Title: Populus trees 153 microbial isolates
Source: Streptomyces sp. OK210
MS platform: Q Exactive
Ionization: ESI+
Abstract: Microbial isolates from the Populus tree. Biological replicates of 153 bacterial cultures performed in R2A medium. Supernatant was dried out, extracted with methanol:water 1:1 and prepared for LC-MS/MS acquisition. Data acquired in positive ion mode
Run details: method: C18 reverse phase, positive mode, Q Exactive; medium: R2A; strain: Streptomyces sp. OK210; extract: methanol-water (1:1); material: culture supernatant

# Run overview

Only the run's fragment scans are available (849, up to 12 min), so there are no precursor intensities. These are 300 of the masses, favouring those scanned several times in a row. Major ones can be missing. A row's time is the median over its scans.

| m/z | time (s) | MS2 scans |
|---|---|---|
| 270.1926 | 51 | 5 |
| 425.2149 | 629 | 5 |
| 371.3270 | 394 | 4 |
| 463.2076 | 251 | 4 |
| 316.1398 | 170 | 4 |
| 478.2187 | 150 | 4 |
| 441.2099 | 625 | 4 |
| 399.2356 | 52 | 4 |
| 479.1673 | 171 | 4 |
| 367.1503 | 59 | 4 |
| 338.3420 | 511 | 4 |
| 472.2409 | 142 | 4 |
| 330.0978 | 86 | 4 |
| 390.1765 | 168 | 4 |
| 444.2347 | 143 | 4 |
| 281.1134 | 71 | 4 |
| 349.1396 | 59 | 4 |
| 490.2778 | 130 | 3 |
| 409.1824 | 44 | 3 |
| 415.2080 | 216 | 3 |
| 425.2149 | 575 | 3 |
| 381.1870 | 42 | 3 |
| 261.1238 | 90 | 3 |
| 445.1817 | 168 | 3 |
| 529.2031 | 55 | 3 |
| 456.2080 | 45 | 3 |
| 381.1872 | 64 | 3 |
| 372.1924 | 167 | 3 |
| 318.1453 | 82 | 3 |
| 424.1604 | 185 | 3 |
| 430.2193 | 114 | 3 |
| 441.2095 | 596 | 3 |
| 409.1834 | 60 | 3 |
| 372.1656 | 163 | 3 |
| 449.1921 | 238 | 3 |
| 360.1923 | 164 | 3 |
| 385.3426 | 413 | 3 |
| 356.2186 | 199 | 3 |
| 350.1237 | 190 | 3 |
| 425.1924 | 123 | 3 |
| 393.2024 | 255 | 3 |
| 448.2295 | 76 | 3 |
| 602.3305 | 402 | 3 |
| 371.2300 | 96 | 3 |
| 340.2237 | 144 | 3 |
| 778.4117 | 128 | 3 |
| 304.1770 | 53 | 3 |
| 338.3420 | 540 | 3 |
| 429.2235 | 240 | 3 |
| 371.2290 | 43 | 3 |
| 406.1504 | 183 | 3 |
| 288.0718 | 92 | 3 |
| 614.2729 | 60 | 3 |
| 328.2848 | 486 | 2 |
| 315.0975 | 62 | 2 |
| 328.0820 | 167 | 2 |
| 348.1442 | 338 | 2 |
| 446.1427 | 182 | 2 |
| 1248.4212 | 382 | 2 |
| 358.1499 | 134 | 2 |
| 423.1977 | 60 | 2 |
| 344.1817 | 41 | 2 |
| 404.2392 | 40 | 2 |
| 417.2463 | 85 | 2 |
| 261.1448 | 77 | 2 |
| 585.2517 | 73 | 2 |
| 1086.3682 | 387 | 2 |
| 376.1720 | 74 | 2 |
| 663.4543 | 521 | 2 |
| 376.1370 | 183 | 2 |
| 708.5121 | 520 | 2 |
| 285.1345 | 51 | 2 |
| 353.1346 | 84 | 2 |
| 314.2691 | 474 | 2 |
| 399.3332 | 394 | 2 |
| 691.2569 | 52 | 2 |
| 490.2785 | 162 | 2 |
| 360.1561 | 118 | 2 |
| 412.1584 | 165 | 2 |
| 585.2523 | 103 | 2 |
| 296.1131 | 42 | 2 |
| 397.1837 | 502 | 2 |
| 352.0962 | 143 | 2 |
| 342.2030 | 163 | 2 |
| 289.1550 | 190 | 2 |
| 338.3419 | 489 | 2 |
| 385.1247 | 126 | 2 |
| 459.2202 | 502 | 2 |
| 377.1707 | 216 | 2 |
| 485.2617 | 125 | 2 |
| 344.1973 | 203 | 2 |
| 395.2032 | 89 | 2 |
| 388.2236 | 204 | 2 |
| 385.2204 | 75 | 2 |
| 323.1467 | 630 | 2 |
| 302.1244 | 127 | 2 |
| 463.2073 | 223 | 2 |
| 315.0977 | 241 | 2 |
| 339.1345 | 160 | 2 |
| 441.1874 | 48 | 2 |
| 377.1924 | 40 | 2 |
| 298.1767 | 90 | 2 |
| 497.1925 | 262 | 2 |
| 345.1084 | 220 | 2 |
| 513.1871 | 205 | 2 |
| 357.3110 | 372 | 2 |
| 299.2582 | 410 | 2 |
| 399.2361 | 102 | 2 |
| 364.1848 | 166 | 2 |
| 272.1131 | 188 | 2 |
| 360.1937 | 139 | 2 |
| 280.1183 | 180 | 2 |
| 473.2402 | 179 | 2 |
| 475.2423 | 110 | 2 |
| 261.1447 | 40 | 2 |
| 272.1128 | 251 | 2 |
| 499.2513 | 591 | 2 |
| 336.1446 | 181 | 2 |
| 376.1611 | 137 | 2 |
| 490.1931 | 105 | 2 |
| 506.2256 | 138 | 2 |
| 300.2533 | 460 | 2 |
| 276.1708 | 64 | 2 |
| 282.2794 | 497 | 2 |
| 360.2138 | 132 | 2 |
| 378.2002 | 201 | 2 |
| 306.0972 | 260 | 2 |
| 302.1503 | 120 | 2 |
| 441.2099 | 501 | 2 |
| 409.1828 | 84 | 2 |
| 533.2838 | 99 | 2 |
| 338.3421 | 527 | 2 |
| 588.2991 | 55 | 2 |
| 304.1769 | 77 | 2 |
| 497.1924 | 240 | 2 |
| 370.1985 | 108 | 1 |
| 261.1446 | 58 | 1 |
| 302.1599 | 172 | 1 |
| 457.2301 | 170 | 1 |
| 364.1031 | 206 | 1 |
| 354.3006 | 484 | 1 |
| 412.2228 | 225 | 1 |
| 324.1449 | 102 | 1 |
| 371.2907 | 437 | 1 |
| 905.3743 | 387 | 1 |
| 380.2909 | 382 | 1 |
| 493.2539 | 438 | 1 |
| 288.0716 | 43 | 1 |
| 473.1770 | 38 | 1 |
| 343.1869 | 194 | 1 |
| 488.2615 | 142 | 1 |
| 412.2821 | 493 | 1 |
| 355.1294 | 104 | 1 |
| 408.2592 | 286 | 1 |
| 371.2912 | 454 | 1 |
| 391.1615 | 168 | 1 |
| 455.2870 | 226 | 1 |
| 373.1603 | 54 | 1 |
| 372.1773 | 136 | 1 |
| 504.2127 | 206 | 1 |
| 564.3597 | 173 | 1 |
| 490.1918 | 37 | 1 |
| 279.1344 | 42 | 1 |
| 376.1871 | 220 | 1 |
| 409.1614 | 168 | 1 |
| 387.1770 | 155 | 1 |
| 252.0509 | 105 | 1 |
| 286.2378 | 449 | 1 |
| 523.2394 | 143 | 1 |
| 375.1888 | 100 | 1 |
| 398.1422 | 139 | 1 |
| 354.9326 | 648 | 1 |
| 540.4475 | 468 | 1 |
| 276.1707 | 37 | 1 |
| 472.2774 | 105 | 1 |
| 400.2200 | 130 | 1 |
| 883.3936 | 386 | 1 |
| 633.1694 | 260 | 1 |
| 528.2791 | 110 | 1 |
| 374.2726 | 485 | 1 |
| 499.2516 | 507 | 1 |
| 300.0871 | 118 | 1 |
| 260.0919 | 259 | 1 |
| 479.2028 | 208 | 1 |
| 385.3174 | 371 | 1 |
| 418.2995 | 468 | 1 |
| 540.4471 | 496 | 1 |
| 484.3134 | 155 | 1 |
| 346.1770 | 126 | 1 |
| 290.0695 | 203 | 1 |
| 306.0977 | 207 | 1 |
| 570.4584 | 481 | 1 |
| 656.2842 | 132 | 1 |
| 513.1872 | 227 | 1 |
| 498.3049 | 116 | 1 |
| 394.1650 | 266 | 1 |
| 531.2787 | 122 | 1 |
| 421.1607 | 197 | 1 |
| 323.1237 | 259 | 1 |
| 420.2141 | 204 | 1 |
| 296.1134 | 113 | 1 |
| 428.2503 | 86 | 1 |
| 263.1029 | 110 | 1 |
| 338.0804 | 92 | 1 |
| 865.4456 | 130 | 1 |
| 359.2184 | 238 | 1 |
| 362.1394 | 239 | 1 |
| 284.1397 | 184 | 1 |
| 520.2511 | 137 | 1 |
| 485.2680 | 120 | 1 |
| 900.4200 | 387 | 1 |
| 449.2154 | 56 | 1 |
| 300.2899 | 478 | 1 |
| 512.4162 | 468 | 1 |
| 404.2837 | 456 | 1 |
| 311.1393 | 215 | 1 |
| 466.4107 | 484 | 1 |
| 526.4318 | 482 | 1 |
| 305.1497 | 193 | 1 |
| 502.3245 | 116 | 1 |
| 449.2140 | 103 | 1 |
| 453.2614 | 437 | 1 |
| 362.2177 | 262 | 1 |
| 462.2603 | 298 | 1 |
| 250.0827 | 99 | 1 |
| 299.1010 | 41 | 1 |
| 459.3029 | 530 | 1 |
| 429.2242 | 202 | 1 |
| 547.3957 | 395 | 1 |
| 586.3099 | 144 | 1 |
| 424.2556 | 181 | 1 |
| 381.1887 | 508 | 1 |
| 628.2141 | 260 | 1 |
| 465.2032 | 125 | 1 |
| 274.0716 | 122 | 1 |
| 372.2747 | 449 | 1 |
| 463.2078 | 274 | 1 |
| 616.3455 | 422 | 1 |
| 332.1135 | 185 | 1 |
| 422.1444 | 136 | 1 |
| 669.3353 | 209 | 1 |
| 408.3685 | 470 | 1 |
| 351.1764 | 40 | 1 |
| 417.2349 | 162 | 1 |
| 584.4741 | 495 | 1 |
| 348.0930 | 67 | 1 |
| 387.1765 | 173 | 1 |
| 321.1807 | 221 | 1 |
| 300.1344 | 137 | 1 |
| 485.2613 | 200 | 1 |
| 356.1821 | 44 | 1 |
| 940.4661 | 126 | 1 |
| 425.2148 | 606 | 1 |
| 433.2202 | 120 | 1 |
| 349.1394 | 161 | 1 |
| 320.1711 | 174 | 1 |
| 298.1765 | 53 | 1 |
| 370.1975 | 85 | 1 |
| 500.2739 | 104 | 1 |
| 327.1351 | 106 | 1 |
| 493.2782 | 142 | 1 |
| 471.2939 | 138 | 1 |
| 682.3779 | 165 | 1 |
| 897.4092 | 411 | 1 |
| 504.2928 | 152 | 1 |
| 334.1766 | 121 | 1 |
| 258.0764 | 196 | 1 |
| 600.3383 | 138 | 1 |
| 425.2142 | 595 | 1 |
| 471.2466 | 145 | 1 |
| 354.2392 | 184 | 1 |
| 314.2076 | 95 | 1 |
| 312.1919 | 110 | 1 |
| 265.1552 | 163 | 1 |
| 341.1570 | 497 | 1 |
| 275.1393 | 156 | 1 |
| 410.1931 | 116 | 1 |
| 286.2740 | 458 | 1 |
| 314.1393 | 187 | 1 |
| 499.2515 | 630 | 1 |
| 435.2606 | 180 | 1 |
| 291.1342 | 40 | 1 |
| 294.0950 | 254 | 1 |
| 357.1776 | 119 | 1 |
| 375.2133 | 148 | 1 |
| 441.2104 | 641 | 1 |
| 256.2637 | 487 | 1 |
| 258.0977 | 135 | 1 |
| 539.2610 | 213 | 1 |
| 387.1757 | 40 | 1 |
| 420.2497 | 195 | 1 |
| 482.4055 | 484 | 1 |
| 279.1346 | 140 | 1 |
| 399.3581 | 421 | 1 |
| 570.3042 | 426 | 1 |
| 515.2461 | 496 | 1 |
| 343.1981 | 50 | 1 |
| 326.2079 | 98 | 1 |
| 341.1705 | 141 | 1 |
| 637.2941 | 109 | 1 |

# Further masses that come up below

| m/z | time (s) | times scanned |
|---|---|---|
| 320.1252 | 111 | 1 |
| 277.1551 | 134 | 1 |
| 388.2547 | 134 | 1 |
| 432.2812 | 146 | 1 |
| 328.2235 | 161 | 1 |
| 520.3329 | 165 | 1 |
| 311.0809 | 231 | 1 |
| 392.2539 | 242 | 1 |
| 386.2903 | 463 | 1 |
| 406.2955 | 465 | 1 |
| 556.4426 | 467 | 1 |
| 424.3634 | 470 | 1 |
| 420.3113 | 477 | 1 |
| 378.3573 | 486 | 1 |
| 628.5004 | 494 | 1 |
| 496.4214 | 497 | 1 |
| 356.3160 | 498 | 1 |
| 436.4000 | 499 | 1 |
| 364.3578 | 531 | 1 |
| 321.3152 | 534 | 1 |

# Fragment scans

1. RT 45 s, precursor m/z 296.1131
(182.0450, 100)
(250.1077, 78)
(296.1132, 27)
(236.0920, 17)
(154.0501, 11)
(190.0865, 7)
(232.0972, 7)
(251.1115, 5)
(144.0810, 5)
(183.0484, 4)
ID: [M+H]+ of C14H17NO6; best candidate, uncertain: 2-[[(1R)-1-carboxy-2-phenylethyl]amino]pentanedioic acid, O=C(O)CCC(NC(Cc1ccccc1)C(=O)O)C(=O)O. (p = 0.56).
Candidates for C14H17NO6 [M+H]+, with the chance of each: 0.56 2-[[(1R)-1-carboxy-2-phenylethyl]amino]pentanedioic acid, O=C(O)CCC(NC(Cc1ccccc1)C(=O)O)C(=O)O; 0.04 2-[(1-carboxy-3-phenylpropyl)amino]butanedioic acid, O=C(O)CC(NC(CCc1ccccc1)C(=O)O)C(=O)O; 0.40 other
Annotated peaks: 144.0810 C10H10N+; 154.0501 C7H8NO3+; 182.0450 C8H8NO4+; 190.0865 C11H12NO2+; 232.0972 C13H14NO3+ loss of CH2O2 + H2O; 236.0920 C12H14NO4+ loss of C2H4O2; 250.1077 C13H16NO4+ loss of CH2O2; 296.1132 C14H18NO6+ (precursor)

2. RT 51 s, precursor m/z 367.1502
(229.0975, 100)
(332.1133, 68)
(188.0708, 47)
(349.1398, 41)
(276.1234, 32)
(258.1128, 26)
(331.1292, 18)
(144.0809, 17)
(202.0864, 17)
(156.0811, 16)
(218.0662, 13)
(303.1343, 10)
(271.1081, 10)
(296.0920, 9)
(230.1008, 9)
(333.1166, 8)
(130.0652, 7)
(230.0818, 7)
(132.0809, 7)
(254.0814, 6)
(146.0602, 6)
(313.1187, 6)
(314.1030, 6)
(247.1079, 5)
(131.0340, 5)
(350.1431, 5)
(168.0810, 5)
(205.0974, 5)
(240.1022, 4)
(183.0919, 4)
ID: [M+H]+ of C17H22N2O7; probably 1-beta-D-Glucopyranosyl-L-tryptophan, NC(Cc1cn(C2OC(CO)C(O)C(O)C2O)c2ccccc12)C(=O)O or a near isomer. (p = 0.84).
Annotated peaks: 130.0652 C9H8N+; 131.0340 C5H7O4+; 132.0809 C9H10N+; 144.0809 C10H10N+; 146.0602 C9H8NO+; 156.0811 C11H10N+; 168.0810 C12H10N+; 183.0919 C12H11N2+; 188.0708 C11H10NO2+; 202.0864 C12H12NO2+; 205.0974 C11H13N2O2+; 218.0662 C8H12NO6+; 229.0975 C13H13N2O2+; 230.0818 C13H12NO3+; 240.1022 C15H14NO2+; 247.1079 C13H15N2O3+; 254.0814 C15H12NO3+; 258.1128 C15H16NO3+; 271.1081 C15H15N2O3+; 276.1234 C15H18NO4+ loss of C2H5NO3; 296.0920 C17H14NO4+; 303.1343 C16H19N2O4+ loss of CH2O2 + H2O; 313.1187 C17H17N2O4+ loss of 3 H2O; 314.1030 C17H16NO5+ loss of 2 H2O + NH3; 331.1292 C17H19N2O5+ loss of 2 H2O; 332.1133 C17H18NO6+ loss of H2O + NH3; 349.1398 C17H21N2O6+ loss of H2O

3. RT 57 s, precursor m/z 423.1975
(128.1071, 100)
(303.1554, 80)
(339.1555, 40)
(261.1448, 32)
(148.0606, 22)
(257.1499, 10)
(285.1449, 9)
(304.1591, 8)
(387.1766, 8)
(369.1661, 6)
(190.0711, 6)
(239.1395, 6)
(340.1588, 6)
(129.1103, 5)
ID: Tentatively N-Fructosyl isoleucylglutamate, CCC(C)C(NCC1(O)OCC(O)C(O)C1O)C(=O)NC(CCC(=O)O)C(=O)O or a related isomer (C17H30N2O10, [M+H]+). (p = 0.52).
Annotated peaks: 128.1071 C7H14NO+; 148.0606 C5H10NO4+; 190.0711 C7H12NO5+; 239.1395 C12H19N2O3+; 257.1499 C12H21N2O4+; 261.1448 C11H21N2O5+; 285.1449 C13H21N2O5+; 303.1554 C13H23N2O6+; 339.1555 C16H23N2O6+; 369.1661 C17H25N2O7+ loss of 3 H2O; 387.1766 C17H27N2O8+ loss of 2 H2O

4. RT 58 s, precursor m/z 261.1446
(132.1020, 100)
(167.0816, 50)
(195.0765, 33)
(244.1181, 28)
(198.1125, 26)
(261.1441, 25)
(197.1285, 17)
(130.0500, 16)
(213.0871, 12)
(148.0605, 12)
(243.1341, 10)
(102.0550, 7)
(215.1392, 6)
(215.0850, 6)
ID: [M+H]+ of C11H20N2O5; probably gamma-Glutamylleucine, CC(C)CC(NC(=O)CCC(N)C(=O)O)C(=O)O or a near isomer. (p = 0.70). Likely class: Carboxylic acids and derivatives.
Candidates for C11H20N2O5 [M+H]+, with the chance of each: 0.14 gamma-Glutamylleucine, CC(C)CC(NC(=O)CCC(N)C(=O)O)C(=O)O; 0.09 gamma-Glu-Ile, CCC(C)C(NC(=O)CCC(N)C(=O)O)C(=O)O; 0.77 other
Annotated peaks: 102.0550 C4H8NO2+; 130.0500 C5H8NO3+; 132.1020 C6H14NO2+; 148.0605 C5H10NO4+; 167.0816 C8H11N2O2+; 195.0765 C9H11N2O3+; 197.1285 C10H17N2O2+ loss of CH2O2 + H2O; 198.1125 C10H16NO3+ loss of CH5NO2; 213.0871 C9H13N2O4+; 215.1392 C10H19N2O3+ loss of CH2O2; 243.1341 C11H19N2O4+ loss of H2O; 244.1181 C11H18NO5+ loss of NH3; 261.1441 C11H21N2O5+ (precursor)

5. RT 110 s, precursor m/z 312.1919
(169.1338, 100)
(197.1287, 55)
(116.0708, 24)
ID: Tentatively Pro-Val-Pro, CC(C)C(NC(=O)C1CCCN1)C(=O)N1CCCC1C(=O)O or a related isomer (C15H25N3O4, [M+H]+). (p = 0.52). Likely class: Carboxylic acids and derivatives.
Candidates for C15H25N3O4 [M+H]+, with the chance of each: 0.30 Pro-Val-Pro, CC(C)C(NC(=O)C1CCCN1)C(=O)N1CCCC1C(=O)O; 0.11 Val-pro-pro, CC(C)C(N)C(=O)N1CCCC1C(=O)N1CCCC1C(=O)O; 0.59 other
Annotated peaks: 116.0708 C5H10NO2+; 169.1338 C9H17N2O+; 197.1287 C10H17N2O2+

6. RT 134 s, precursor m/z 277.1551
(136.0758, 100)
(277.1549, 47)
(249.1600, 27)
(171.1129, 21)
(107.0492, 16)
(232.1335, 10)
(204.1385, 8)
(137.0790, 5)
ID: Formula C15H20N2O3, ion [M+H]+. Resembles Cyclo(Tyr-Leu) (CC(C)CC1NC(=O)C(Cc2ccc(O)cc2)NC1=O) but not peak for peak; possibly an isomer.
Annotated peaks: 107.0492 C7H7O+; 136.0758 C8H10NO+; 171.1129 C8H15N2O2+; 232.1335 C14H18NO2+ loss of CH3NO; 249.1600 C14H21N2O2+ loss of CO; 277.1549 C15H21N2O3+ (precursor)

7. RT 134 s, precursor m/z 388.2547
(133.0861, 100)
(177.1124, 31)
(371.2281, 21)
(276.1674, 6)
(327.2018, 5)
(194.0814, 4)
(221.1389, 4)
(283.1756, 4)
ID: Likely Octaethylene glycol, OCCOCCOCCOCCOCCOCCOCCOCCO (C16H34O9, [M+NH4]+). (p = 0.88). Likely class: Organooxygen compounds.
Candidates for C16H34O9 [M+NH4]+, with the chance of each: 0.88 Octaethylene glycol, OCCOCCOCCOCCOCCOCCOCCOCCO; 0.12 other
Annotated peaks: 133.0861 C6H13O3+; 177.1124 C8H17O4+; 194.0814 C10H12NO3+; 283.1756 C12H27O7+; 327.2018 C14H31O8+ loss of C2H7NO; 371.2281 C16H35O9+ loss of NH3

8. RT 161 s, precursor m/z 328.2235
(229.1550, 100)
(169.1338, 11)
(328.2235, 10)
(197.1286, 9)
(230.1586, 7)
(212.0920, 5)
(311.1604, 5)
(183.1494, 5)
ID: Tentatively Diprotin B, CC(C)CC(NC(=O)C1CCCN1C(=O)C(N)C(C)C)C(=O)O or a related isomer (C16H29N3O4, [M+H]+). (p = 0.53). Likely class: Carboxylic acids and derivatives.
Candidates for C16H29N3O4 [M+H]+, with the chance of each: 0.31 Diprotin B, CC(C)CC(NC(=O)C1CCCN1C(=O)C(N)C(C)C)C(=O)O; 0.31 CCC(C)C(NC(=O)C1CCCN1C(=O)C(N)C(C)C)C(=O)O; 0.38 other
Annotated peaks: 169.1338 C9H17N2O+; 183.1494 C10H19N2O+; 197.1286 C10H17N2O2+; 212.0920 C10H14NO4+; 229.1550 C11H21N2O3+ loss of C5H9NO; 328.2235 C16H30N3O4+ (precursor)

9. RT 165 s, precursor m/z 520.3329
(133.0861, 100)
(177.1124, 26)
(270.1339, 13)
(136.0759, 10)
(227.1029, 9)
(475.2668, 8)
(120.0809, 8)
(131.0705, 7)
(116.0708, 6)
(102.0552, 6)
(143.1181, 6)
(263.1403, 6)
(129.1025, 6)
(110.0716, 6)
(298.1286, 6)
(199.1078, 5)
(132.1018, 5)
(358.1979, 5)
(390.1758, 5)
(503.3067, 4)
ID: [M+NH4]+ of C22H46O12; probably undecaethylene glycol, OCCOCCOCCOCCOCCOCCOCCOCCOCCOCCOCCO or a near isomer. (p = 0.74). Likely class: Organooxygen compounds.
Candidates for C22H46O12 [M+NH4]+, with the chance of each: 0.37 undecaethylene glycol, OCCOCCOCCOCCOCCOCCOCCOCCOCCOCCOCCO; 0.63 other
Annotated peaks: 131.0705 C6H11O3+; 133.0861 C6H13O3+; 177.1124 C8H17O4+; 270.1339 C13H20NO5+; 503.3067 C22H47O12+ loss of NH3

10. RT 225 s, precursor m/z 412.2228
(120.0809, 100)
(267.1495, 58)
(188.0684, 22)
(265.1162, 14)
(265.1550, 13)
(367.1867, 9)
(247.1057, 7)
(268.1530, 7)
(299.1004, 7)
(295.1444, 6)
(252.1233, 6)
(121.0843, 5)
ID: [M+H]+ of C23H29N3O4; probably Phe-Phe-Val, CC(C)C(NC(=O)C(Cc1ccccc1)NC(=O)C(N)Cc1ccccc1)C(=O)O or a near isomer. (p = 0.72). Likely class: Carboxylic acids and derivatives.
Annotated peaks: 252.1233 C13H18NO4+; 265.1550 C14H21N2O3+; 267.1495 C17H19N2O+; 295.1444 C18H19N2O2+

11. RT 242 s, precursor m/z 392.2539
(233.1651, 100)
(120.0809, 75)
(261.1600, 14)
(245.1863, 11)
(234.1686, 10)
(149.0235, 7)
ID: Tentatively Phe-Leu-Leu, CC(C)CC(NC(=O)C(CC(C)C)NC(=O)C(N)Cc1ccccc1)C(=O)O or a related isomer (C21H33N3O4, [M+H]+). (p = 0.53). Likely class: Polypeptides.
Candidates for C21H33N3O4 [M+H]+, with the chance of each: 0.34 Phe-Leu-Leu, CC(C)CC(NC(=O)C(CC(C)C)NC(=O)C(N)Cc1ccccc1)C(=O)O; 0.14 Phe-Leu-Ile, CCC(C)C(NC(=O)C(CC(C)C)NC(=O)C(N)Cc1ccccc1)C(=O)O; 0.08 Phe-Ile-Leu, CCC(C)C(NC(=O)C(N)Cc1ccccc1)C(=O)NC(CC(C)C)C(=O)O; 0.05 Phe-Ile-Ile, CCC(C)C(NC(=O)C(NC(=O)C(N)Cc1ccccc1)C(C)CC)C(=O)O; 0.39 other
Annotated peaks: 149.0235 C8H5O3+; 233.1651 C14H21N2O+; 245.1863 C12H25N2O3+; 261.1600 C15H21N2O2+

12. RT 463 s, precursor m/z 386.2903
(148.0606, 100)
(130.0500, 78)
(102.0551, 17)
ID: Level 2: C21H39NO5 | [M+H]+ | CCCCCCCCCCCCCCCC(=O)NC(CCC(=O)O)C(=O)O Chain isomers are possible.
Annotated peaks: 102.0551 C4H8NO2+; 130.0500 C5H8NO3+; 148.0606 C5H10NO4+

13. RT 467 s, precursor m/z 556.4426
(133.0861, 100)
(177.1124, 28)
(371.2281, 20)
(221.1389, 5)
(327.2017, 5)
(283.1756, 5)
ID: Tentatively Octaethylene glycol monododecyl ether, CCCCCCCCCCCCOCCOCCOCCOCCOCCOCCOCCOCCO or a related isomer (C28H58O9, [M+NH4]+). (p = 0.68). Likely class: Organooxygen compounds.
Annotated peaks: 133.0861 C6H13O3+; 177.1124 C8H17O4+; 221.1389 C10H21O5+; 283.1756 C12H27O7+; 327.2017 C14H31O8+; 371.2281 C16H35O9+

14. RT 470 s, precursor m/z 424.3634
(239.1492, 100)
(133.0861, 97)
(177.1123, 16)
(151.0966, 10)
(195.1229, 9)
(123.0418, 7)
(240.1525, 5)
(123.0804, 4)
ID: [M+NH4]+ of C22H46O6; probably Laureth-5, CCCCCCCCCCCCOCCOCCOCCOCCOCCO or a near isomer. (p = 0.79). Likely class: Organooxygen compounds.
Candidates for C22H46O6 [M+NH4]+, with the chance of each: 0.44 Laureth-5, CCCCCCCCCCCCOCCOCCOCCOCCOCCO; 0.17 CCCCCCCCCCC(C)OCCOCCOCCOCCOCCO; 0.04 CCCCCCCCCC(CC)OCCOCCOCCOCCOCCO; 0.03 CCCCCCCC(CCCC)OCCOCCOCCOCCOCCO; 0.32 other
Annotated peaks: 123.0804 C8H11O+; 151.0966 C6H15O4+; 195.1229 C8H19O5+; 239.1492 C10H23O6+

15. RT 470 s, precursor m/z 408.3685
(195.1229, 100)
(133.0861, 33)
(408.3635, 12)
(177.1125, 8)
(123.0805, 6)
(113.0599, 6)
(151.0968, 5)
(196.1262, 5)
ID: Tentatively 2-[2-[2-(2-tetradecoxyethoxy)ethoxy]ethoxy]ethanol, CCCCCCCCCCCCCCOCCOCCOCCOCCO or a related isomer (C22H46O5, [M+NH4]+). (p = 0.69). Likely class: Organooxygen compounds.
Annotated peaks: 113.0599 C6H9O2+; 123.0805 C8H11O+; 151.0968 C6H15O4+; 195.1229 C8H19O5+

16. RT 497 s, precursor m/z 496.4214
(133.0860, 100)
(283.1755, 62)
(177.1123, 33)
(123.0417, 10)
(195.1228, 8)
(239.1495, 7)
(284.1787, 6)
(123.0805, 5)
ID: Tentatively 3,6,9,12,15,18-Hexaoxadotriacontan-1-ol, CCCCCCCCCCCCCCOCCOCCOCCOCCOCCOCCO or a related isomer (C26H54O7, [M+NH4]+). (p = 0.50). Likely class: Organooxygen compounds.
Candidates for C26H54O7 [M+NH4]+, with the chance of each: 0.43 3,6,9,12,15,18-Hexaoxadotriacontan-1-ol, CCCCCCCCCCCCCCOCCOCCOCCOCCOCCOCCO; 0.07 CCCCCCCCCCCCC(C)OCCOCCOCCOCCOCCOCCO (in silico); 0.50 other
Annotated peaks: 123.0805 C8H11O+; 195.1228 C8H19O5+; 239.1495 C10H23O6+; 283.1755 C12H27O7+

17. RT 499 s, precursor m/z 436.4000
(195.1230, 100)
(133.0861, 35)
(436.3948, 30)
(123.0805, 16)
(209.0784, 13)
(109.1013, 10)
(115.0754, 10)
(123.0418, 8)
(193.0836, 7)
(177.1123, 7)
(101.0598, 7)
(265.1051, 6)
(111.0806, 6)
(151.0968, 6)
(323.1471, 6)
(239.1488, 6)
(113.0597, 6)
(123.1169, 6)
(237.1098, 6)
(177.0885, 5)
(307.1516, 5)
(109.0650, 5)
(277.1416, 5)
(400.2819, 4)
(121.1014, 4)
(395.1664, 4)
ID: Tentatively 2-[2-[2-(2-hexadecoxyethoxy)ethoxy]ethoxy]ethanol, CCCCCCCCCCCCCCCCOCCOCCOCCOCCO or a related isomer (C24H50O5, [M+NH4]+). (p = 0.66). Likely class: Organooxygen compounds.
Annotated peaks: 101.0598 C5H9O2+; 109.0650 C7H9O+; 109.1013 C8H13+; 111.0806 C7H11O+; 113.0597 C6H9O2+; 115.0754 C6H11O2+; 121.1014 C9H13+; 123.0805 C8H11O+; 123.1169 C9H15+; 151.0968 C6H15O4+; 195.1230 C8H19O5+

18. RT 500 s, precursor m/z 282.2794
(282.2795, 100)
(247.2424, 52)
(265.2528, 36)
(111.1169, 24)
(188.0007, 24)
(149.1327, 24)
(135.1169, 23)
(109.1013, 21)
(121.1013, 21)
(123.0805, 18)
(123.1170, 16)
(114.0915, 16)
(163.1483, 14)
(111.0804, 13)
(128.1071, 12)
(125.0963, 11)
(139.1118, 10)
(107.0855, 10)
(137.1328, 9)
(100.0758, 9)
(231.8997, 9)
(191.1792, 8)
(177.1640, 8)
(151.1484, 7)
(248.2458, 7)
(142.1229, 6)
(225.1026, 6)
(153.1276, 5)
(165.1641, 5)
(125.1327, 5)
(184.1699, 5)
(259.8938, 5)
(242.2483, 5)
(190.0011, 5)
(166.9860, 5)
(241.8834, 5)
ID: A weak lead: FA 18:1 amide, C18H35NO, [M+H]+. (p = 0.56).
Annotated peaks: 100.0758 C5H10NO+; 107.0855 C8H11+; 109.1013 C8H13+; 111.0804 C7H11O+; 111.1169 C8H15+; 114.0915 C6H12NO+; 121.1013 C9H13+; 123.0805 C8H11O+; 123.1170 C9H15+; 125.0963 C8H13O+; 125.1327 C9H17+; 128.1071 C7H14NO+; 135.1169 C10H15+; 137.1328 C10H17+; 139.1118 C9H15O+; 142.1229 C8H16NO+; 149.1327 C11H17+; 151.1484 C11H19+; 153.1276 C10H17O+; 165.1641 C12H21+; 184.1699 C11H22NO+ loss of C7H14; 242.2483 C15H32NO+ loss of C3H4; 247.2424 C18H31+ loss of H2O + NH3; 265.2528 C18H33O+ loss of NH3; 282.2795 C18H36NO+ (precursor)

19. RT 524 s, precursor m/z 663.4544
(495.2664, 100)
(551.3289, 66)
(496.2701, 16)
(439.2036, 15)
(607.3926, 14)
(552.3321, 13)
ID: [M+H]+, C42H63O4P, CC(C)(C)c1ccc(OP(=O)(Oc2ccc(C(C)(C)C)cc2C(C)(C)C)Oc2ccc(C(C)(C)C)cc2C(C)(C)C)c(C(C)(C)C)c1, Tris(2,4-di-tert-butylphenyl)phosphate [level 2].
Annotated peaks: 439.2036 C26H32O4P+; 495.2664 C30H40O4P+; 551.3289 C34H48O4P+; 607.3926 C38H56O4P+ loss of C4H8

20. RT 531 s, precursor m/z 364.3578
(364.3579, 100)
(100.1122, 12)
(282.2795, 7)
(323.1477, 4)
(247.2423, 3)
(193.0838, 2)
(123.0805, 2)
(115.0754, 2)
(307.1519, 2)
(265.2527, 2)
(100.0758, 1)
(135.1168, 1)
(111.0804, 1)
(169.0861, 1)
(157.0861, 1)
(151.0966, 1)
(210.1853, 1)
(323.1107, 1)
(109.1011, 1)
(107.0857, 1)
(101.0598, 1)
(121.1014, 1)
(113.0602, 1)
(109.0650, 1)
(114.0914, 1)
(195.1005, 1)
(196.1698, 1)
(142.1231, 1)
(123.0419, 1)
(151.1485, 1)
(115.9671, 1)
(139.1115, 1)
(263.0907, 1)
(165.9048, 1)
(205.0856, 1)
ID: A weak lead: FA 18:1 amide of cyclohexylamine, C24H45NO, [M+H]+. (p = 0.51).
Annotated peaks: 100.0758 C5H10NO+; 100.1122 C6H14N+; 107.0857 C8H11+; 109.0650 C7H9O+; 109.1011 C8H13+; 111.0804 C7H11O+; 114.0914 C6H12NO+; 121.1014 C9H13+; 123.0805 C8H11O+; 135.1168 C10H15+; 139.1115 C9H15O+; 142.1231 C8H16NO+; 151.1485 C11H19+; 196.1698 C12H22NO+; 210.1853 C13H24NO+; 247.2423 C18H31+; 265.2527 C18H33O+ loss of C6H13N; 282.2795 C18H36NO+ loss of C6H10; 364.3579 C24H46NO+ (precursor)

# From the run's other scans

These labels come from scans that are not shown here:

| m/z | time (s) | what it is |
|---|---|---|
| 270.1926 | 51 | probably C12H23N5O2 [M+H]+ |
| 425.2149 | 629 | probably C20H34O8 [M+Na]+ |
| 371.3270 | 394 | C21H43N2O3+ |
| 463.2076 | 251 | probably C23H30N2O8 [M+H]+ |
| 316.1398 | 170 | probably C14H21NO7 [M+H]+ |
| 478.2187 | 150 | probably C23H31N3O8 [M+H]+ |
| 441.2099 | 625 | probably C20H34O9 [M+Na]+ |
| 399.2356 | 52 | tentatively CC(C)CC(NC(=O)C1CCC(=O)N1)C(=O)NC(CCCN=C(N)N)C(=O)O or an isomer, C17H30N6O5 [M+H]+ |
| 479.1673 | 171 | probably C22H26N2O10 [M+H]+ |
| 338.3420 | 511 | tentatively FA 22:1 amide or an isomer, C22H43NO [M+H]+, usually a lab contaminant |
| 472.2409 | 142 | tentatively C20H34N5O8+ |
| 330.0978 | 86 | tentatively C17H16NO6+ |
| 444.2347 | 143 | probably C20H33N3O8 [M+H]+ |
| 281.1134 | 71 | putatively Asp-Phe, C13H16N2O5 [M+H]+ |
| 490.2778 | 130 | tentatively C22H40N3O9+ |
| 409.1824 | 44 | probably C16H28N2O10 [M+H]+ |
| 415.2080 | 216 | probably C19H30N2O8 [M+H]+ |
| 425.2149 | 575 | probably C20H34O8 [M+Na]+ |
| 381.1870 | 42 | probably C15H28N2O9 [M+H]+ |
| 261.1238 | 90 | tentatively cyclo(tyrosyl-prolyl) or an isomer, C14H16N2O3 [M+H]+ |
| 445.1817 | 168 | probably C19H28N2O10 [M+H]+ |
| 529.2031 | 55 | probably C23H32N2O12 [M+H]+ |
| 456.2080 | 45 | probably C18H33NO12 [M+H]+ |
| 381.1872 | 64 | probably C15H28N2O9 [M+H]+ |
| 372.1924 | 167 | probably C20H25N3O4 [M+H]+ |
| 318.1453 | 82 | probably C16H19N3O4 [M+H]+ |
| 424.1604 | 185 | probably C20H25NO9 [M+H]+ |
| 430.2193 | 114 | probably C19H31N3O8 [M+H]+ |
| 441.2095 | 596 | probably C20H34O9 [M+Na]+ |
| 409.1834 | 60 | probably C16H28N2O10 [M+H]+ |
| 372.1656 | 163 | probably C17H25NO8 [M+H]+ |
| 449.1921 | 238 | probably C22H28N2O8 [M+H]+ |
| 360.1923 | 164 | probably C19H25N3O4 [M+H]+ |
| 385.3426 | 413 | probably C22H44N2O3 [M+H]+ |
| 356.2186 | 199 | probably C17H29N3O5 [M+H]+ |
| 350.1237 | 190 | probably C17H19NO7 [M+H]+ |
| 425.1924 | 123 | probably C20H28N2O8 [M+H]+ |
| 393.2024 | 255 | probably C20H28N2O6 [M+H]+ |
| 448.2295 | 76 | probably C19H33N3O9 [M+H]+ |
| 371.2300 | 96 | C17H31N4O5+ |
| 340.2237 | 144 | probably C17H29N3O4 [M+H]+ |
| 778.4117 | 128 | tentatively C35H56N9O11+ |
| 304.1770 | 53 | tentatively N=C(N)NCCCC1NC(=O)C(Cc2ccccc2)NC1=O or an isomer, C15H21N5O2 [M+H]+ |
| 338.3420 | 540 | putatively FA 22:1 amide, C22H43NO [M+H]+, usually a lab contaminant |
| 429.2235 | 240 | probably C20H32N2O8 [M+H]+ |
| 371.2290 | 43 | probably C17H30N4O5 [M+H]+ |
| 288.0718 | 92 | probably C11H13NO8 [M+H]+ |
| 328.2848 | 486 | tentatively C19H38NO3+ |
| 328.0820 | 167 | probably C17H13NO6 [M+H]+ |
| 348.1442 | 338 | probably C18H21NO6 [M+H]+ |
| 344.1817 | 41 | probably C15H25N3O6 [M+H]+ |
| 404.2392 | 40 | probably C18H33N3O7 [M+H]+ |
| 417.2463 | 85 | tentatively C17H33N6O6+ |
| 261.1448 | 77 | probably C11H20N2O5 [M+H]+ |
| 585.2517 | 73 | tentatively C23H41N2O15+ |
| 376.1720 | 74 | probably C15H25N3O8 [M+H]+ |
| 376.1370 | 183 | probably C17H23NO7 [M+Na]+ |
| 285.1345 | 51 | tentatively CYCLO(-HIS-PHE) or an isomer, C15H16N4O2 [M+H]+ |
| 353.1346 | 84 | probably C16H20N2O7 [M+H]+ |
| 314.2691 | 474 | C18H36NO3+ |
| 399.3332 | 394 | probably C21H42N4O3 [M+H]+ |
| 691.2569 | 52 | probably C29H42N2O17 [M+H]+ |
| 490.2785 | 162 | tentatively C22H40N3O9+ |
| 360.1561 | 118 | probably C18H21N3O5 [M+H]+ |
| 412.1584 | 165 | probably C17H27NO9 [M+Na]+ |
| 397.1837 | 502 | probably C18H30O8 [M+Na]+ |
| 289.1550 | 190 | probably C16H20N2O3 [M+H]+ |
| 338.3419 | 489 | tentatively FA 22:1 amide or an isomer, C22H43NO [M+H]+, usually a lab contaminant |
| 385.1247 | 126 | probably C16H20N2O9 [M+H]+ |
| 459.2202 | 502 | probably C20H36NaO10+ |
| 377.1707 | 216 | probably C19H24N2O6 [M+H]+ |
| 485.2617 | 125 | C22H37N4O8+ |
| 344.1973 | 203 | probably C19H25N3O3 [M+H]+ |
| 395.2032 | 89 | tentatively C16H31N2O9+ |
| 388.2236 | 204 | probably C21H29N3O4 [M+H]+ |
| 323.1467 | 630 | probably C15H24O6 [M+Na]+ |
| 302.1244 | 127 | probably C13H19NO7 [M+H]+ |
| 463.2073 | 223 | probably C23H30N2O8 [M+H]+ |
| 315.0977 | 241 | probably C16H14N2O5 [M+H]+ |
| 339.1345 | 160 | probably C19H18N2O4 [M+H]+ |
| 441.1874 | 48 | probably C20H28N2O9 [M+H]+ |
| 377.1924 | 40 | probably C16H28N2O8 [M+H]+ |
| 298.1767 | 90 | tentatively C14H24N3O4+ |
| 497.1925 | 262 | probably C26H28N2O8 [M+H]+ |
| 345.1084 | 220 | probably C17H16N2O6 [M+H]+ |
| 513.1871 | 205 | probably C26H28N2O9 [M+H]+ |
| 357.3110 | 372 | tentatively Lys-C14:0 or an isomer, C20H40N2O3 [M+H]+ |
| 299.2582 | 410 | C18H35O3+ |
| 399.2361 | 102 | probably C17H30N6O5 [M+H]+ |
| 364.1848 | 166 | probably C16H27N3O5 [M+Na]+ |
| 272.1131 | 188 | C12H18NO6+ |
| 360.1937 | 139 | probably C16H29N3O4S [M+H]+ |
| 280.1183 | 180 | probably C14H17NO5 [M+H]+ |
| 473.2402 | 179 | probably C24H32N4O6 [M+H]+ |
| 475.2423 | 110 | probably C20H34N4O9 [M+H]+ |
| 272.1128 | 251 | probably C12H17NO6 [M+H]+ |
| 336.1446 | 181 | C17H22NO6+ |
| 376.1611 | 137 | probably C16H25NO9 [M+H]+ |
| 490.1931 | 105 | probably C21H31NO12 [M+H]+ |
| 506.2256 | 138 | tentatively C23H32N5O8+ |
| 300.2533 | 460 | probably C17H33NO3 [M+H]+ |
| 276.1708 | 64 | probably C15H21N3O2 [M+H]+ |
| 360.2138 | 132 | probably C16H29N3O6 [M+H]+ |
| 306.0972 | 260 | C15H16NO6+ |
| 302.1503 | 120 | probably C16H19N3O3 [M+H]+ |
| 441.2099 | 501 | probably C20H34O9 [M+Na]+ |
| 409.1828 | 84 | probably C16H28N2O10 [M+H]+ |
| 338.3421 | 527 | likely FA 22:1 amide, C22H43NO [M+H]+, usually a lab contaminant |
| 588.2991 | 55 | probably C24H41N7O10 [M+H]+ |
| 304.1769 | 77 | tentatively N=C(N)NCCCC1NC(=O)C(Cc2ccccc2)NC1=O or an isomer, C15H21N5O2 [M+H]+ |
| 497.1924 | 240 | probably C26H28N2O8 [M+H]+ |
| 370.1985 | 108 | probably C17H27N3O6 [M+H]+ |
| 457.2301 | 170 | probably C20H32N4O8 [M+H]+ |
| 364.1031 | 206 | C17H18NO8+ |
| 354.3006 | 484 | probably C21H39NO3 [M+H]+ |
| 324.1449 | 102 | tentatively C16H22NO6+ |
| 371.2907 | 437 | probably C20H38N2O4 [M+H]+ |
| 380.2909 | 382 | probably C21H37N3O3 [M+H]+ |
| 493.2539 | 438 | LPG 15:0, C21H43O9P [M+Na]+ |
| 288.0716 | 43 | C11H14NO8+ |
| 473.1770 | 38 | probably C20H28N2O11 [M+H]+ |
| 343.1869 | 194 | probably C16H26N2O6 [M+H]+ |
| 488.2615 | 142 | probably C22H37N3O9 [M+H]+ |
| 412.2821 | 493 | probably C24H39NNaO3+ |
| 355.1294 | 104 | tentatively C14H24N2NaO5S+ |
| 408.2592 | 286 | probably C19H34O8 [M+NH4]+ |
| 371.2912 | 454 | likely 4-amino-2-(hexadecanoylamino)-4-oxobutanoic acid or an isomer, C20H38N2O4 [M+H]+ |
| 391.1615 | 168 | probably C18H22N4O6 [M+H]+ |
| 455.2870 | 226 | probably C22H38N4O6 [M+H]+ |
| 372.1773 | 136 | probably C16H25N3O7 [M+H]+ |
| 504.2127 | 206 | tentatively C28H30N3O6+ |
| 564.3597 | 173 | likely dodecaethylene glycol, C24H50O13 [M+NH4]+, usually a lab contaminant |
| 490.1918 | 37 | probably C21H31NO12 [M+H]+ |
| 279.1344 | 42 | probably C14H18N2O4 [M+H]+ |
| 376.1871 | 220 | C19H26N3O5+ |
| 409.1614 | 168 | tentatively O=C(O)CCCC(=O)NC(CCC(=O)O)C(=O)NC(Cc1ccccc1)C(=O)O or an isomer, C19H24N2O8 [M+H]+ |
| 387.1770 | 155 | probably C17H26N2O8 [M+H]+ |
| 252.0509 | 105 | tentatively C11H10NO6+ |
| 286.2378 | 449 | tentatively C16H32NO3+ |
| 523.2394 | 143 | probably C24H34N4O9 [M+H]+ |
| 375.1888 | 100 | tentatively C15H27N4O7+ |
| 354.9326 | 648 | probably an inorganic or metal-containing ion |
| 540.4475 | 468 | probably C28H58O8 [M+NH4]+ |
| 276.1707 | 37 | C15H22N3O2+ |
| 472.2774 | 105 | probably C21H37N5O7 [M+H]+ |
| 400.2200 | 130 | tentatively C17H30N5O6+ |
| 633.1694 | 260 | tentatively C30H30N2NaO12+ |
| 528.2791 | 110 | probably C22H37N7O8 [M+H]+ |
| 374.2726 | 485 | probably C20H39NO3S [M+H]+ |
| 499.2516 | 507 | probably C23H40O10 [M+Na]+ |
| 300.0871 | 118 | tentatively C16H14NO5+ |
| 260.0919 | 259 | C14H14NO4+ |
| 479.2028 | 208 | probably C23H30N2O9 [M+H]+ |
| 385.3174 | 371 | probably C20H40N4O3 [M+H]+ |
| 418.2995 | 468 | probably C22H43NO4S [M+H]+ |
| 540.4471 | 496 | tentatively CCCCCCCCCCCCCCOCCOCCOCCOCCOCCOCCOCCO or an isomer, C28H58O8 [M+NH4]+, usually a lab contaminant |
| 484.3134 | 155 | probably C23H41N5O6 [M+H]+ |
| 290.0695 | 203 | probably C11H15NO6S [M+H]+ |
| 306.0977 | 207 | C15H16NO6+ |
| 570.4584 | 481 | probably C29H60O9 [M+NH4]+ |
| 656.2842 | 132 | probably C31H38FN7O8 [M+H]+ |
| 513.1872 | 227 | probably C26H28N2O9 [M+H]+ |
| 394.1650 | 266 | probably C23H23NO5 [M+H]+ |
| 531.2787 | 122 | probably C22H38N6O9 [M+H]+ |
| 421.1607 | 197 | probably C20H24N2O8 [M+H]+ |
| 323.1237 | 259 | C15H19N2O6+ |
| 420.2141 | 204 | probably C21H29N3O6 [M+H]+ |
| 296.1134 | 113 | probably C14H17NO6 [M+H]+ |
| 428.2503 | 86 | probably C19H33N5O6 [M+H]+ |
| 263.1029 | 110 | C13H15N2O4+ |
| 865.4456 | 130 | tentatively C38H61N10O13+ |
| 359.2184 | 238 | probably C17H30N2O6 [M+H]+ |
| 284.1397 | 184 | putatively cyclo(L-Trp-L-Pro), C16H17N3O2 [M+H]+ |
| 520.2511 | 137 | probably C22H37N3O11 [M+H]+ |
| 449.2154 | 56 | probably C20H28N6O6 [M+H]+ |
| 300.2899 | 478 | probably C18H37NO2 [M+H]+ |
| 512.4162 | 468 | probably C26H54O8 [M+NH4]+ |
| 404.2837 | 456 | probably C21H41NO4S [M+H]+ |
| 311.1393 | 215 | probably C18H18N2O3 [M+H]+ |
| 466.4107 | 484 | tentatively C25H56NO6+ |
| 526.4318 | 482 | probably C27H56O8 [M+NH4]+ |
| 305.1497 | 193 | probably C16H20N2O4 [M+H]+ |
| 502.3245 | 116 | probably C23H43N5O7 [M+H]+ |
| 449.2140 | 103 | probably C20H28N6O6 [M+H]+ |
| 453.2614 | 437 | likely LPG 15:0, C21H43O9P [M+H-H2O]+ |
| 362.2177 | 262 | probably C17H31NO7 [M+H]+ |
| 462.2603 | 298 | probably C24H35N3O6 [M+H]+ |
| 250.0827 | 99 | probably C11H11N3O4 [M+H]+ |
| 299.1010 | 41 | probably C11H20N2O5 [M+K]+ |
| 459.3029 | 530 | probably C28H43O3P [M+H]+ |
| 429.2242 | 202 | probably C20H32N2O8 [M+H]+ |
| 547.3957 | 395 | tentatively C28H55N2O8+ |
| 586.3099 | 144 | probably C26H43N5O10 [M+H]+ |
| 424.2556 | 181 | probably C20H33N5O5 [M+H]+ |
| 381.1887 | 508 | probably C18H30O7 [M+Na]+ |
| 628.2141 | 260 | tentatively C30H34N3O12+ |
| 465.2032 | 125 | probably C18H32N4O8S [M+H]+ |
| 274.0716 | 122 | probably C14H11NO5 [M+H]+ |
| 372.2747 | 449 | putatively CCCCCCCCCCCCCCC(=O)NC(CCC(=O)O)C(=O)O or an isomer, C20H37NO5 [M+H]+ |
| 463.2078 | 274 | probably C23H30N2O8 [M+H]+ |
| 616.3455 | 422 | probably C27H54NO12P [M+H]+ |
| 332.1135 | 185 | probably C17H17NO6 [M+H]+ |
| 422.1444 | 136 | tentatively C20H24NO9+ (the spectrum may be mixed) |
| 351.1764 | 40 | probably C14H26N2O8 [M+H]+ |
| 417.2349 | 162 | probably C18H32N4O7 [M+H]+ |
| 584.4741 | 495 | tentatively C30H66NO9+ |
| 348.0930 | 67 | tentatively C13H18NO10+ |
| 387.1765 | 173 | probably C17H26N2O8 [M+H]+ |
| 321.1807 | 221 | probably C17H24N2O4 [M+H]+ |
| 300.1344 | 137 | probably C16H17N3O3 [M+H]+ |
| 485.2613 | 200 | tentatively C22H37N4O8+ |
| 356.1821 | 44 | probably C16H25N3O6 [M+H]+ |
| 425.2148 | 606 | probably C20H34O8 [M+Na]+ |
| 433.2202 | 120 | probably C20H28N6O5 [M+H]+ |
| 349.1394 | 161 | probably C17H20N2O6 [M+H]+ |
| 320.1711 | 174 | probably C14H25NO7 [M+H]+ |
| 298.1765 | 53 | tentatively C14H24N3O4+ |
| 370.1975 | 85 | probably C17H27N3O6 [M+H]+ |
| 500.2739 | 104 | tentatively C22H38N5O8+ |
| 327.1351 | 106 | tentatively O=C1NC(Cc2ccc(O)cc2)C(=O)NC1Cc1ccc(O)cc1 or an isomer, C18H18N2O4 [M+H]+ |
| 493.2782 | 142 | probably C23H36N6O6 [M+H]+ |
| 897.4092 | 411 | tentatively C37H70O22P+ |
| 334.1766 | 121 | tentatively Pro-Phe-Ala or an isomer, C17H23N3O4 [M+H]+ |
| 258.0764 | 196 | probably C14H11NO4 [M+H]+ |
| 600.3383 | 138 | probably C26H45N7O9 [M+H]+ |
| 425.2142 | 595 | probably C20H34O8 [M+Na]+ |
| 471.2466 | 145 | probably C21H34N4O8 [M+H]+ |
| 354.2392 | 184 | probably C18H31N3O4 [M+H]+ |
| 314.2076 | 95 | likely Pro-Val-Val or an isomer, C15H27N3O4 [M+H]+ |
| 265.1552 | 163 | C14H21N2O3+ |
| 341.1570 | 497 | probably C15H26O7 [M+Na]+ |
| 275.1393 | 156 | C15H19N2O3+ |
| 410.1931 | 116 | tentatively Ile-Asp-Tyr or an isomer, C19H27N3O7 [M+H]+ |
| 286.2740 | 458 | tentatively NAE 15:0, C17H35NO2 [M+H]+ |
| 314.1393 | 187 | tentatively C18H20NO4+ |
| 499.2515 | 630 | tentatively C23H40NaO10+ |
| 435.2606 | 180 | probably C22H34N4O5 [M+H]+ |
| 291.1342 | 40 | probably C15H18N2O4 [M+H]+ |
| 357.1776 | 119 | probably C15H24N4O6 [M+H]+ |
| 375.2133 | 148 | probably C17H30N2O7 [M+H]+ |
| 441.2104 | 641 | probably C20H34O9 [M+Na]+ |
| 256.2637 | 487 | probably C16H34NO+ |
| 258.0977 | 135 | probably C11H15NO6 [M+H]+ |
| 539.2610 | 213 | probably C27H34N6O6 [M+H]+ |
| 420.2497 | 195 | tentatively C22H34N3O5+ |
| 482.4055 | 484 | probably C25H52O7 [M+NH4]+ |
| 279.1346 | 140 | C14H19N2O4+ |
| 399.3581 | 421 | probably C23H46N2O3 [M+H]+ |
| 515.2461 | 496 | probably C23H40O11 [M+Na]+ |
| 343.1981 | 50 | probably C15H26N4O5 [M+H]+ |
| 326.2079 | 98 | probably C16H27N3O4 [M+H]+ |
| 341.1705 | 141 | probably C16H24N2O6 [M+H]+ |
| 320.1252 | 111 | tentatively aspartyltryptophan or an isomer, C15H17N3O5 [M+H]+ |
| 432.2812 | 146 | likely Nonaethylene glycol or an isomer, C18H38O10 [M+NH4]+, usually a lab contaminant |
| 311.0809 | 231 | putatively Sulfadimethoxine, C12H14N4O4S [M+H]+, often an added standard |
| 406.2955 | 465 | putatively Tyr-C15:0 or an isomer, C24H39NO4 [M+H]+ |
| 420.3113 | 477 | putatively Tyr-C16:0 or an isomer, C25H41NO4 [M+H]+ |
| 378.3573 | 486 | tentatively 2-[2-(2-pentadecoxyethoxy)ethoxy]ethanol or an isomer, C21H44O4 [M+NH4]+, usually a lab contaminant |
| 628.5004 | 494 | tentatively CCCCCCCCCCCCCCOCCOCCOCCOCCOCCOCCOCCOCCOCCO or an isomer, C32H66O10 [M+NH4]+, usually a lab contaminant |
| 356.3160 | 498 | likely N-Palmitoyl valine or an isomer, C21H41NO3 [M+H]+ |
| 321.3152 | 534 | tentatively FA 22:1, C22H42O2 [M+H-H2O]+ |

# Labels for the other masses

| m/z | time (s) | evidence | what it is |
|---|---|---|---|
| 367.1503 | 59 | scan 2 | likely 1-beta-D-Glucopyranosyl-L-tryptophan or an isomer, C17H22N2O7 [M+H]+ |
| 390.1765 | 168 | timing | probably [M+H]+ of the molecule that gives 412.1584 (C17H27NO9) |
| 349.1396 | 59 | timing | probably [M+H-H2O]+ of the molecule that gives 367.1503 (likely 1-beta-D-Glucopyranosyl-L-tryptophan or an isomer) |
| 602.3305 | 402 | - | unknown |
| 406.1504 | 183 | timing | probably [M+H-H2O]+ of the molecule that gives 424.1604 (C20H25NO9) |
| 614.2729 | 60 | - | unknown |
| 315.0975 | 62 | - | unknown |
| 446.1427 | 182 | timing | probably [M+Na]+ of the molecule that gives 424.1604 (C20H25NO9) |
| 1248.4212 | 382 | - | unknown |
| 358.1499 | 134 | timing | probably [M+H-H2O]+ of the molecule that gives 376.1611 (C16H25NO9) |
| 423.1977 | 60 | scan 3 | tentatively N-Fructosyl isoleucylglutamate or an isomer, C17H30N2O10 [M+H]+ |
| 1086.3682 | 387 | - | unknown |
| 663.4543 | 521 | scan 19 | putatively Tris(2,4-di-tert-butylphenyl)phosphate, C42H63O4P [M+H]+, usually a lab contaminant |
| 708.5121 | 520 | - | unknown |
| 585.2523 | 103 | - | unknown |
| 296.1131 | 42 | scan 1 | tentatively 2-[[(1R)-1-carboxy-2-phenylethyl]amino]pentanedioic acid, C14H17NO6 [M+H]+ |
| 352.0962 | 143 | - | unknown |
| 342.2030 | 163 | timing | probably [M+H]+ of the molecule that gives 364.1848 (C16H27N3O5) |
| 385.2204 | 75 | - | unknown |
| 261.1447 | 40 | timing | probably [M+H]+ of the molecule that gives 299.1010 (C11H20N2O5) |
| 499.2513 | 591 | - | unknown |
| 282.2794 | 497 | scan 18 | tentatively FA 18:1 amide, C18H35NO [M+H]+, usually a lab contaminant |
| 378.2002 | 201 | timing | probably [M+Na]+ of the molecule that gives 356.2186 (C17H29N3O5) |
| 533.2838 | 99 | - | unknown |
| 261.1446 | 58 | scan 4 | likely gamma-Glutamylleucine or an isomer, C11H20N2O5 [M+H]+ |
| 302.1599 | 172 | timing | probably [M+H-H2O]+ of the molecule that gives 320.1711 (C14H25NO7) |
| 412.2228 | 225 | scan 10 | likely Phe-Phe-Val or an isomer, C23H29N3O4 [M+H]+ |
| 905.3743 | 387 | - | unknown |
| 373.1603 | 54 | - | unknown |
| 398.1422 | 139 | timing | probably [M+Na]+ of the molecule that gives 376.1611 (C16H25NO9) |
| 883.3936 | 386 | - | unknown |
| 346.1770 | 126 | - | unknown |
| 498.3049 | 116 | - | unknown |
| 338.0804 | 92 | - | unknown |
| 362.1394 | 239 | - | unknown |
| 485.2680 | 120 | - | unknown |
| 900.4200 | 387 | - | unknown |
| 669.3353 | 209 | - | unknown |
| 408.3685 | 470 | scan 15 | tentatively 2-[2-[2-(2-tetradecoxyethoxy)ethoxy]ethoxy]ethanol or an isomer, C22H46O5 [M+NH4]+, usually a lab contaminant |
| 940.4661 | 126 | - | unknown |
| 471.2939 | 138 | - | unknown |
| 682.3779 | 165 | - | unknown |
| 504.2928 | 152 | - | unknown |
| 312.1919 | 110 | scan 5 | tentatively Pro-Val-Pro or an isomer, C15H25N3O4 [M+H]+ |
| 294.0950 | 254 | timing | probably [M+Na]+ of the molecule that gives 272.1128 (C12H17NO6) |
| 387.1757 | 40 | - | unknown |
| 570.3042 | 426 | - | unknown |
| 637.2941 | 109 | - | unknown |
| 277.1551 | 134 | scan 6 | tentatively Cyclo(Tyr-Leu) or an isomer, C15H20N2O3 [M+H]+ |
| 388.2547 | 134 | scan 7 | likely Octaethylene glycol, C16H34O9 [M+NH4]+, usually a lab contaminant |
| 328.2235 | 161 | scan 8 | tentatively Diprotin B or an isomer, C16H29N3O4 [M+H]+ |
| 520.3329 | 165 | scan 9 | likely undecaethylene glycol or an isomer, C22H46O12 [M+NH4]+, usually a lab contaminant |
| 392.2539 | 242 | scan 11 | tentatively Phe-Leu-Leu or an isomer, C21H33N3O4 [M+H]+ |
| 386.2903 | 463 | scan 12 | putatively CCCCCCCCCCCCCCCC(=O)NC(CCC(=O)O)C(=O)O or an isomer, C21H39NO5 [M+H]+ |
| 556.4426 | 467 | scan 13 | tentatively Octaethylene glycol monododecyl ether or an isomer, C28H58O9 [M+NH4]+, usually a lab contaminant |
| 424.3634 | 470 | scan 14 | likely Laureth-5 or an isomer, C22H46O6 [M+NH4]+, usually a lab contaminant |
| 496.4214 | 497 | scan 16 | tentatively 3,6,9,12,15,18-Hexaoxadotriacontan-1-ol or an isomer, C26H54O7 [M+NH4]+, usually a lab contaminant |
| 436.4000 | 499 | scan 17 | tentatively 2-[2-[2-(2-hexadecoxyethoxy)ethoxy]ethoxy]ethanol or an isomer, C24H50O5 [M+NH4]+, usually a lab contaminant |
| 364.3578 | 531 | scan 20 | tentatively FA 18:1 amide of cyclohexylamine, C24H45NO [M+H]+, usually a lab contaminant |

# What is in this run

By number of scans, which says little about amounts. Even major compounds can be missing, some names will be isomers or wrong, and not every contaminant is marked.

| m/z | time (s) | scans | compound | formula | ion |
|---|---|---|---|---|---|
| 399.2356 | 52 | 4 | tentatively CC(C)CC(NC(=O)C1CCC(=O)N1)C(=O)NC(CCCN=C(N)N)C(=O)O or an isomer | C17H30N6O5 | [M+H]+ |
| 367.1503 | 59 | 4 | likely 1-beta-D-Glucopyranosyl-L-tryptophan or an isomer | C17H22N2O7 | [M+H]+ |
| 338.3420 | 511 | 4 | tentatively FA 22:1 amide or an isomer, usually a lab contaminant | C22H43NO | [M+H]+ |
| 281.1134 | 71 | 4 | putatively Asp-Phe | C13H16N2O5 | [M+H]+ |
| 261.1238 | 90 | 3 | tentatively cyclo(tyrosyl-prolyl) or an isomer | C14H16N2O3 | [M+H]+ |
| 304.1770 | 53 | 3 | tentatively N=C(N)NCCCC1NC(=O)C(Cc2ccccc2)NC1=O or an isomer | C15H21N5O2 | [M+H]+ |
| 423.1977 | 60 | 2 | tentatively N-Fructosyl isoleucylglutamate or an isomer | C17H30N2O10 | [M+H]+ |
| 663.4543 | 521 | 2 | putatively Tris(2,4-di-tert-butylphenyl)phosphate, usually a lab contaminant | C42H63O4P | [M+H]+ |
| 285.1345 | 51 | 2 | tentatively CYCLO(-HIS-PHE) or an isomer | C15H16N4O2 | [M+H]+ |
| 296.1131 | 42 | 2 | tentatively 2-[[(1R)-1-carboxy-2-phenylethyl]amino]pentanedioic acid | C14H17NO6 | [M+H]+ |
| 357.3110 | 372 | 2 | tentatively Lys-C14:0 or an isomer | C20H40N2O3 | [M+H]+ |
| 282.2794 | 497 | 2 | tentatively FA 18:1 amide, usually a lab contaminant | C18H35NO | [M+H]+ |
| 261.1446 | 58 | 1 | likely gamma-Glutamylleucine or an isomer | C11H20N2O5 | [M+H]+ |
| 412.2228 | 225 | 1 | likely Phe-Phe-Val or an isomer | C23H29N3O4 | [M+H]+ |
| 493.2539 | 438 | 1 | LPG 15:0 | C21H43O9P | [M+Na]+ |
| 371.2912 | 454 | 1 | likely 4-amino-2-(hexadecanoylamino)-4-oxobutanoic acid or an isomer | C20H38N2O4 | [M+H]+ |
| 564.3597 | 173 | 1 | likely dodecaethylene glycol, usually a lab contaminant | C24H50O13 | [M+NH4]+ |
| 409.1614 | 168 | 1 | tentatively O=C(O)CCCC(=O)NC(CCC(=O)O)C(=O)NC(Cc1ccccc1)C(=O)O or an isomer | C19H24N2O8 | [M+H]+ |
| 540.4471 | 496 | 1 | tentatively CCCCCCCCCCCCCCOCCOCCOCCOCCOCCOCCOCCO or an isomer, usually a lab contaminant | C28H58O8 | [M+NH4]+ |
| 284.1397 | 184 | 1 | putatively cyclo(L-Trp-L-Pro) | C16H17N3O2 | [M+H]+ |
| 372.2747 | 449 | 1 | putatively CCCCCCCCCCCCCCC(=O)NC(CCC(=O)O)C(=O)O or an isomer | C20H37NO5 | [M+H]+ |
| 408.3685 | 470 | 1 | tentatively 2-[2-[2-(2-tetradecoxyethoxy)ethoxy]ethoxy]ethanol or an isomer, usually a lab contaminant | C22H46O5 | [M+NH4]+ |
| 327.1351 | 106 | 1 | tentatively O=C1NC(Cc2ccc(O)cc2)C(=O)NC1Cc1ccc(O)cc1 or an isomer | C18H18N2O4 | [M+H]+ |
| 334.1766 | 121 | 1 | tentatively Pro-Phe-Ala or an isomer | C17H23N3O4 | [M+H]+ |
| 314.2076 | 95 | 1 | likely Pro-Val-Val or an isomer | C15H27N3O4 | [M+H]+ |
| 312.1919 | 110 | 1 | tentatively Pro-Val-Pro or an isomer | C15H25N3O4 | [M+H]+ |
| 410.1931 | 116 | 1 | tentatively Ile-Asp-Tyr or an isomer | C19H27N3O7 | [M+H]+ |
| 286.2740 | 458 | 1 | tentatively NAE 15:0 | C17H35NO2 | [M+H]+ |
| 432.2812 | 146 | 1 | likely Nonaethylene glycol or an isomer, usually a lab contaminant | C18H38O10 | [M+NH4]+ |
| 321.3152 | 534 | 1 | tentatively FA 22:1 | C22H42O2 | [M+H-H2O]+ |
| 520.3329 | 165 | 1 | likely undecaethylene glycol or an isomer, usually a lab contaminant | C22H46O12 | [M+NH4]+ |
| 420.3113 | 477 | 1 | putatively Tyr-C16:0 or an isomer | C25H41NO4 | [M+H]+ |
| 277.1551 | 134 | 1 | tentatively Cyclo(Tyr-Leu) or an isomer | C15H20N2O3 | [M+H]+ |
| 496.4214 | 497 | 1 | tentatively 3,6,9,12,15,18-Hexaoxadotriacontan-1-ol or an isomer, usually a lab contaminant | C26H54O7 | [M+NH4]+ |
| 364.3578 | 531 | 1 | tentatively FA 18:1 amide of cyclohexylamine, usually a lab contaminant | C24H45NO | [M+H]+ |
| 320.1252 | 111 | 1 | tentatively aspartyltryptophan or an isomer | C15H17N3O5 | [M+H]+ |
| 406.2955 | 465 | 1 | putatively Tyr-C15:0 or an isomer | C24H39NO4 | [M+H]+ |
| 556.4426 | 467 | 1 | tentatively Octaethylene glycol monododecyl ether or an isomer, usually a lab contaminant | C28H58O9 | [M+NH4]+ |
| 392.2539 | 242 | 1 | tentatively Phe-Leu-Leu or an isomer | C21H33N3O4 | [M+H]+ |
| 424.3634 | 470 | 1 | likely Laureth-5 or an isomer, usually a lab contaminant | C22H46O6 | [M+NH4]+ |
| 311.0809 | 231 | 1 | putatively Sulfadimethoxine, often an added standard | C12H14N4O4S | [M+H]+ |
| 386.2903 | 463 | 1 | putatively CCCCCCCCCCCCCCCC(=O)NC(CCC(=O)O)C(=O)O or an isomer | C21H39NO5 | [M+H]+ |
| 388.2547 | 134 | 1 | likely Octaethylene glycol, usually a lab contaminant | C16H34O9 | [M+NH4]+ |
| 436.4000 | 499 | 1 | tentatively 2-[2-[2-(2-hexadecoxyethoxy)ethoxy]ethoxy]ethanol or an isomer, usually a lab contaminant | C24H50O5 | [M+NH4]+ |
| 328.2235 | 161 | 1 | tentatively Diprotin B or an isomer | C16H29N3O4 | [M+H]+ |
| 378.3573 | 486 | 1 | tentatively 2-[2-(2-pentadecoxyethoxy)ethoxy]ethanol or an isomer, usually a lab contaminant | C21H44O4 | [M+NH4]+ |
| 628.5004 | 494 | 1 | tentatively CCCCCCCCCCCCCCOCCOCCOCCOCCOCCOCCOCCOCCOCCO or an isomer, usually a lab contaminant | C32H66O10 | [M+NH4]+ |
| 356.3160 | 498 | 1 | likely N-Palmitoyl valine or an isomer | C21H41NO3 | [M+H]+ |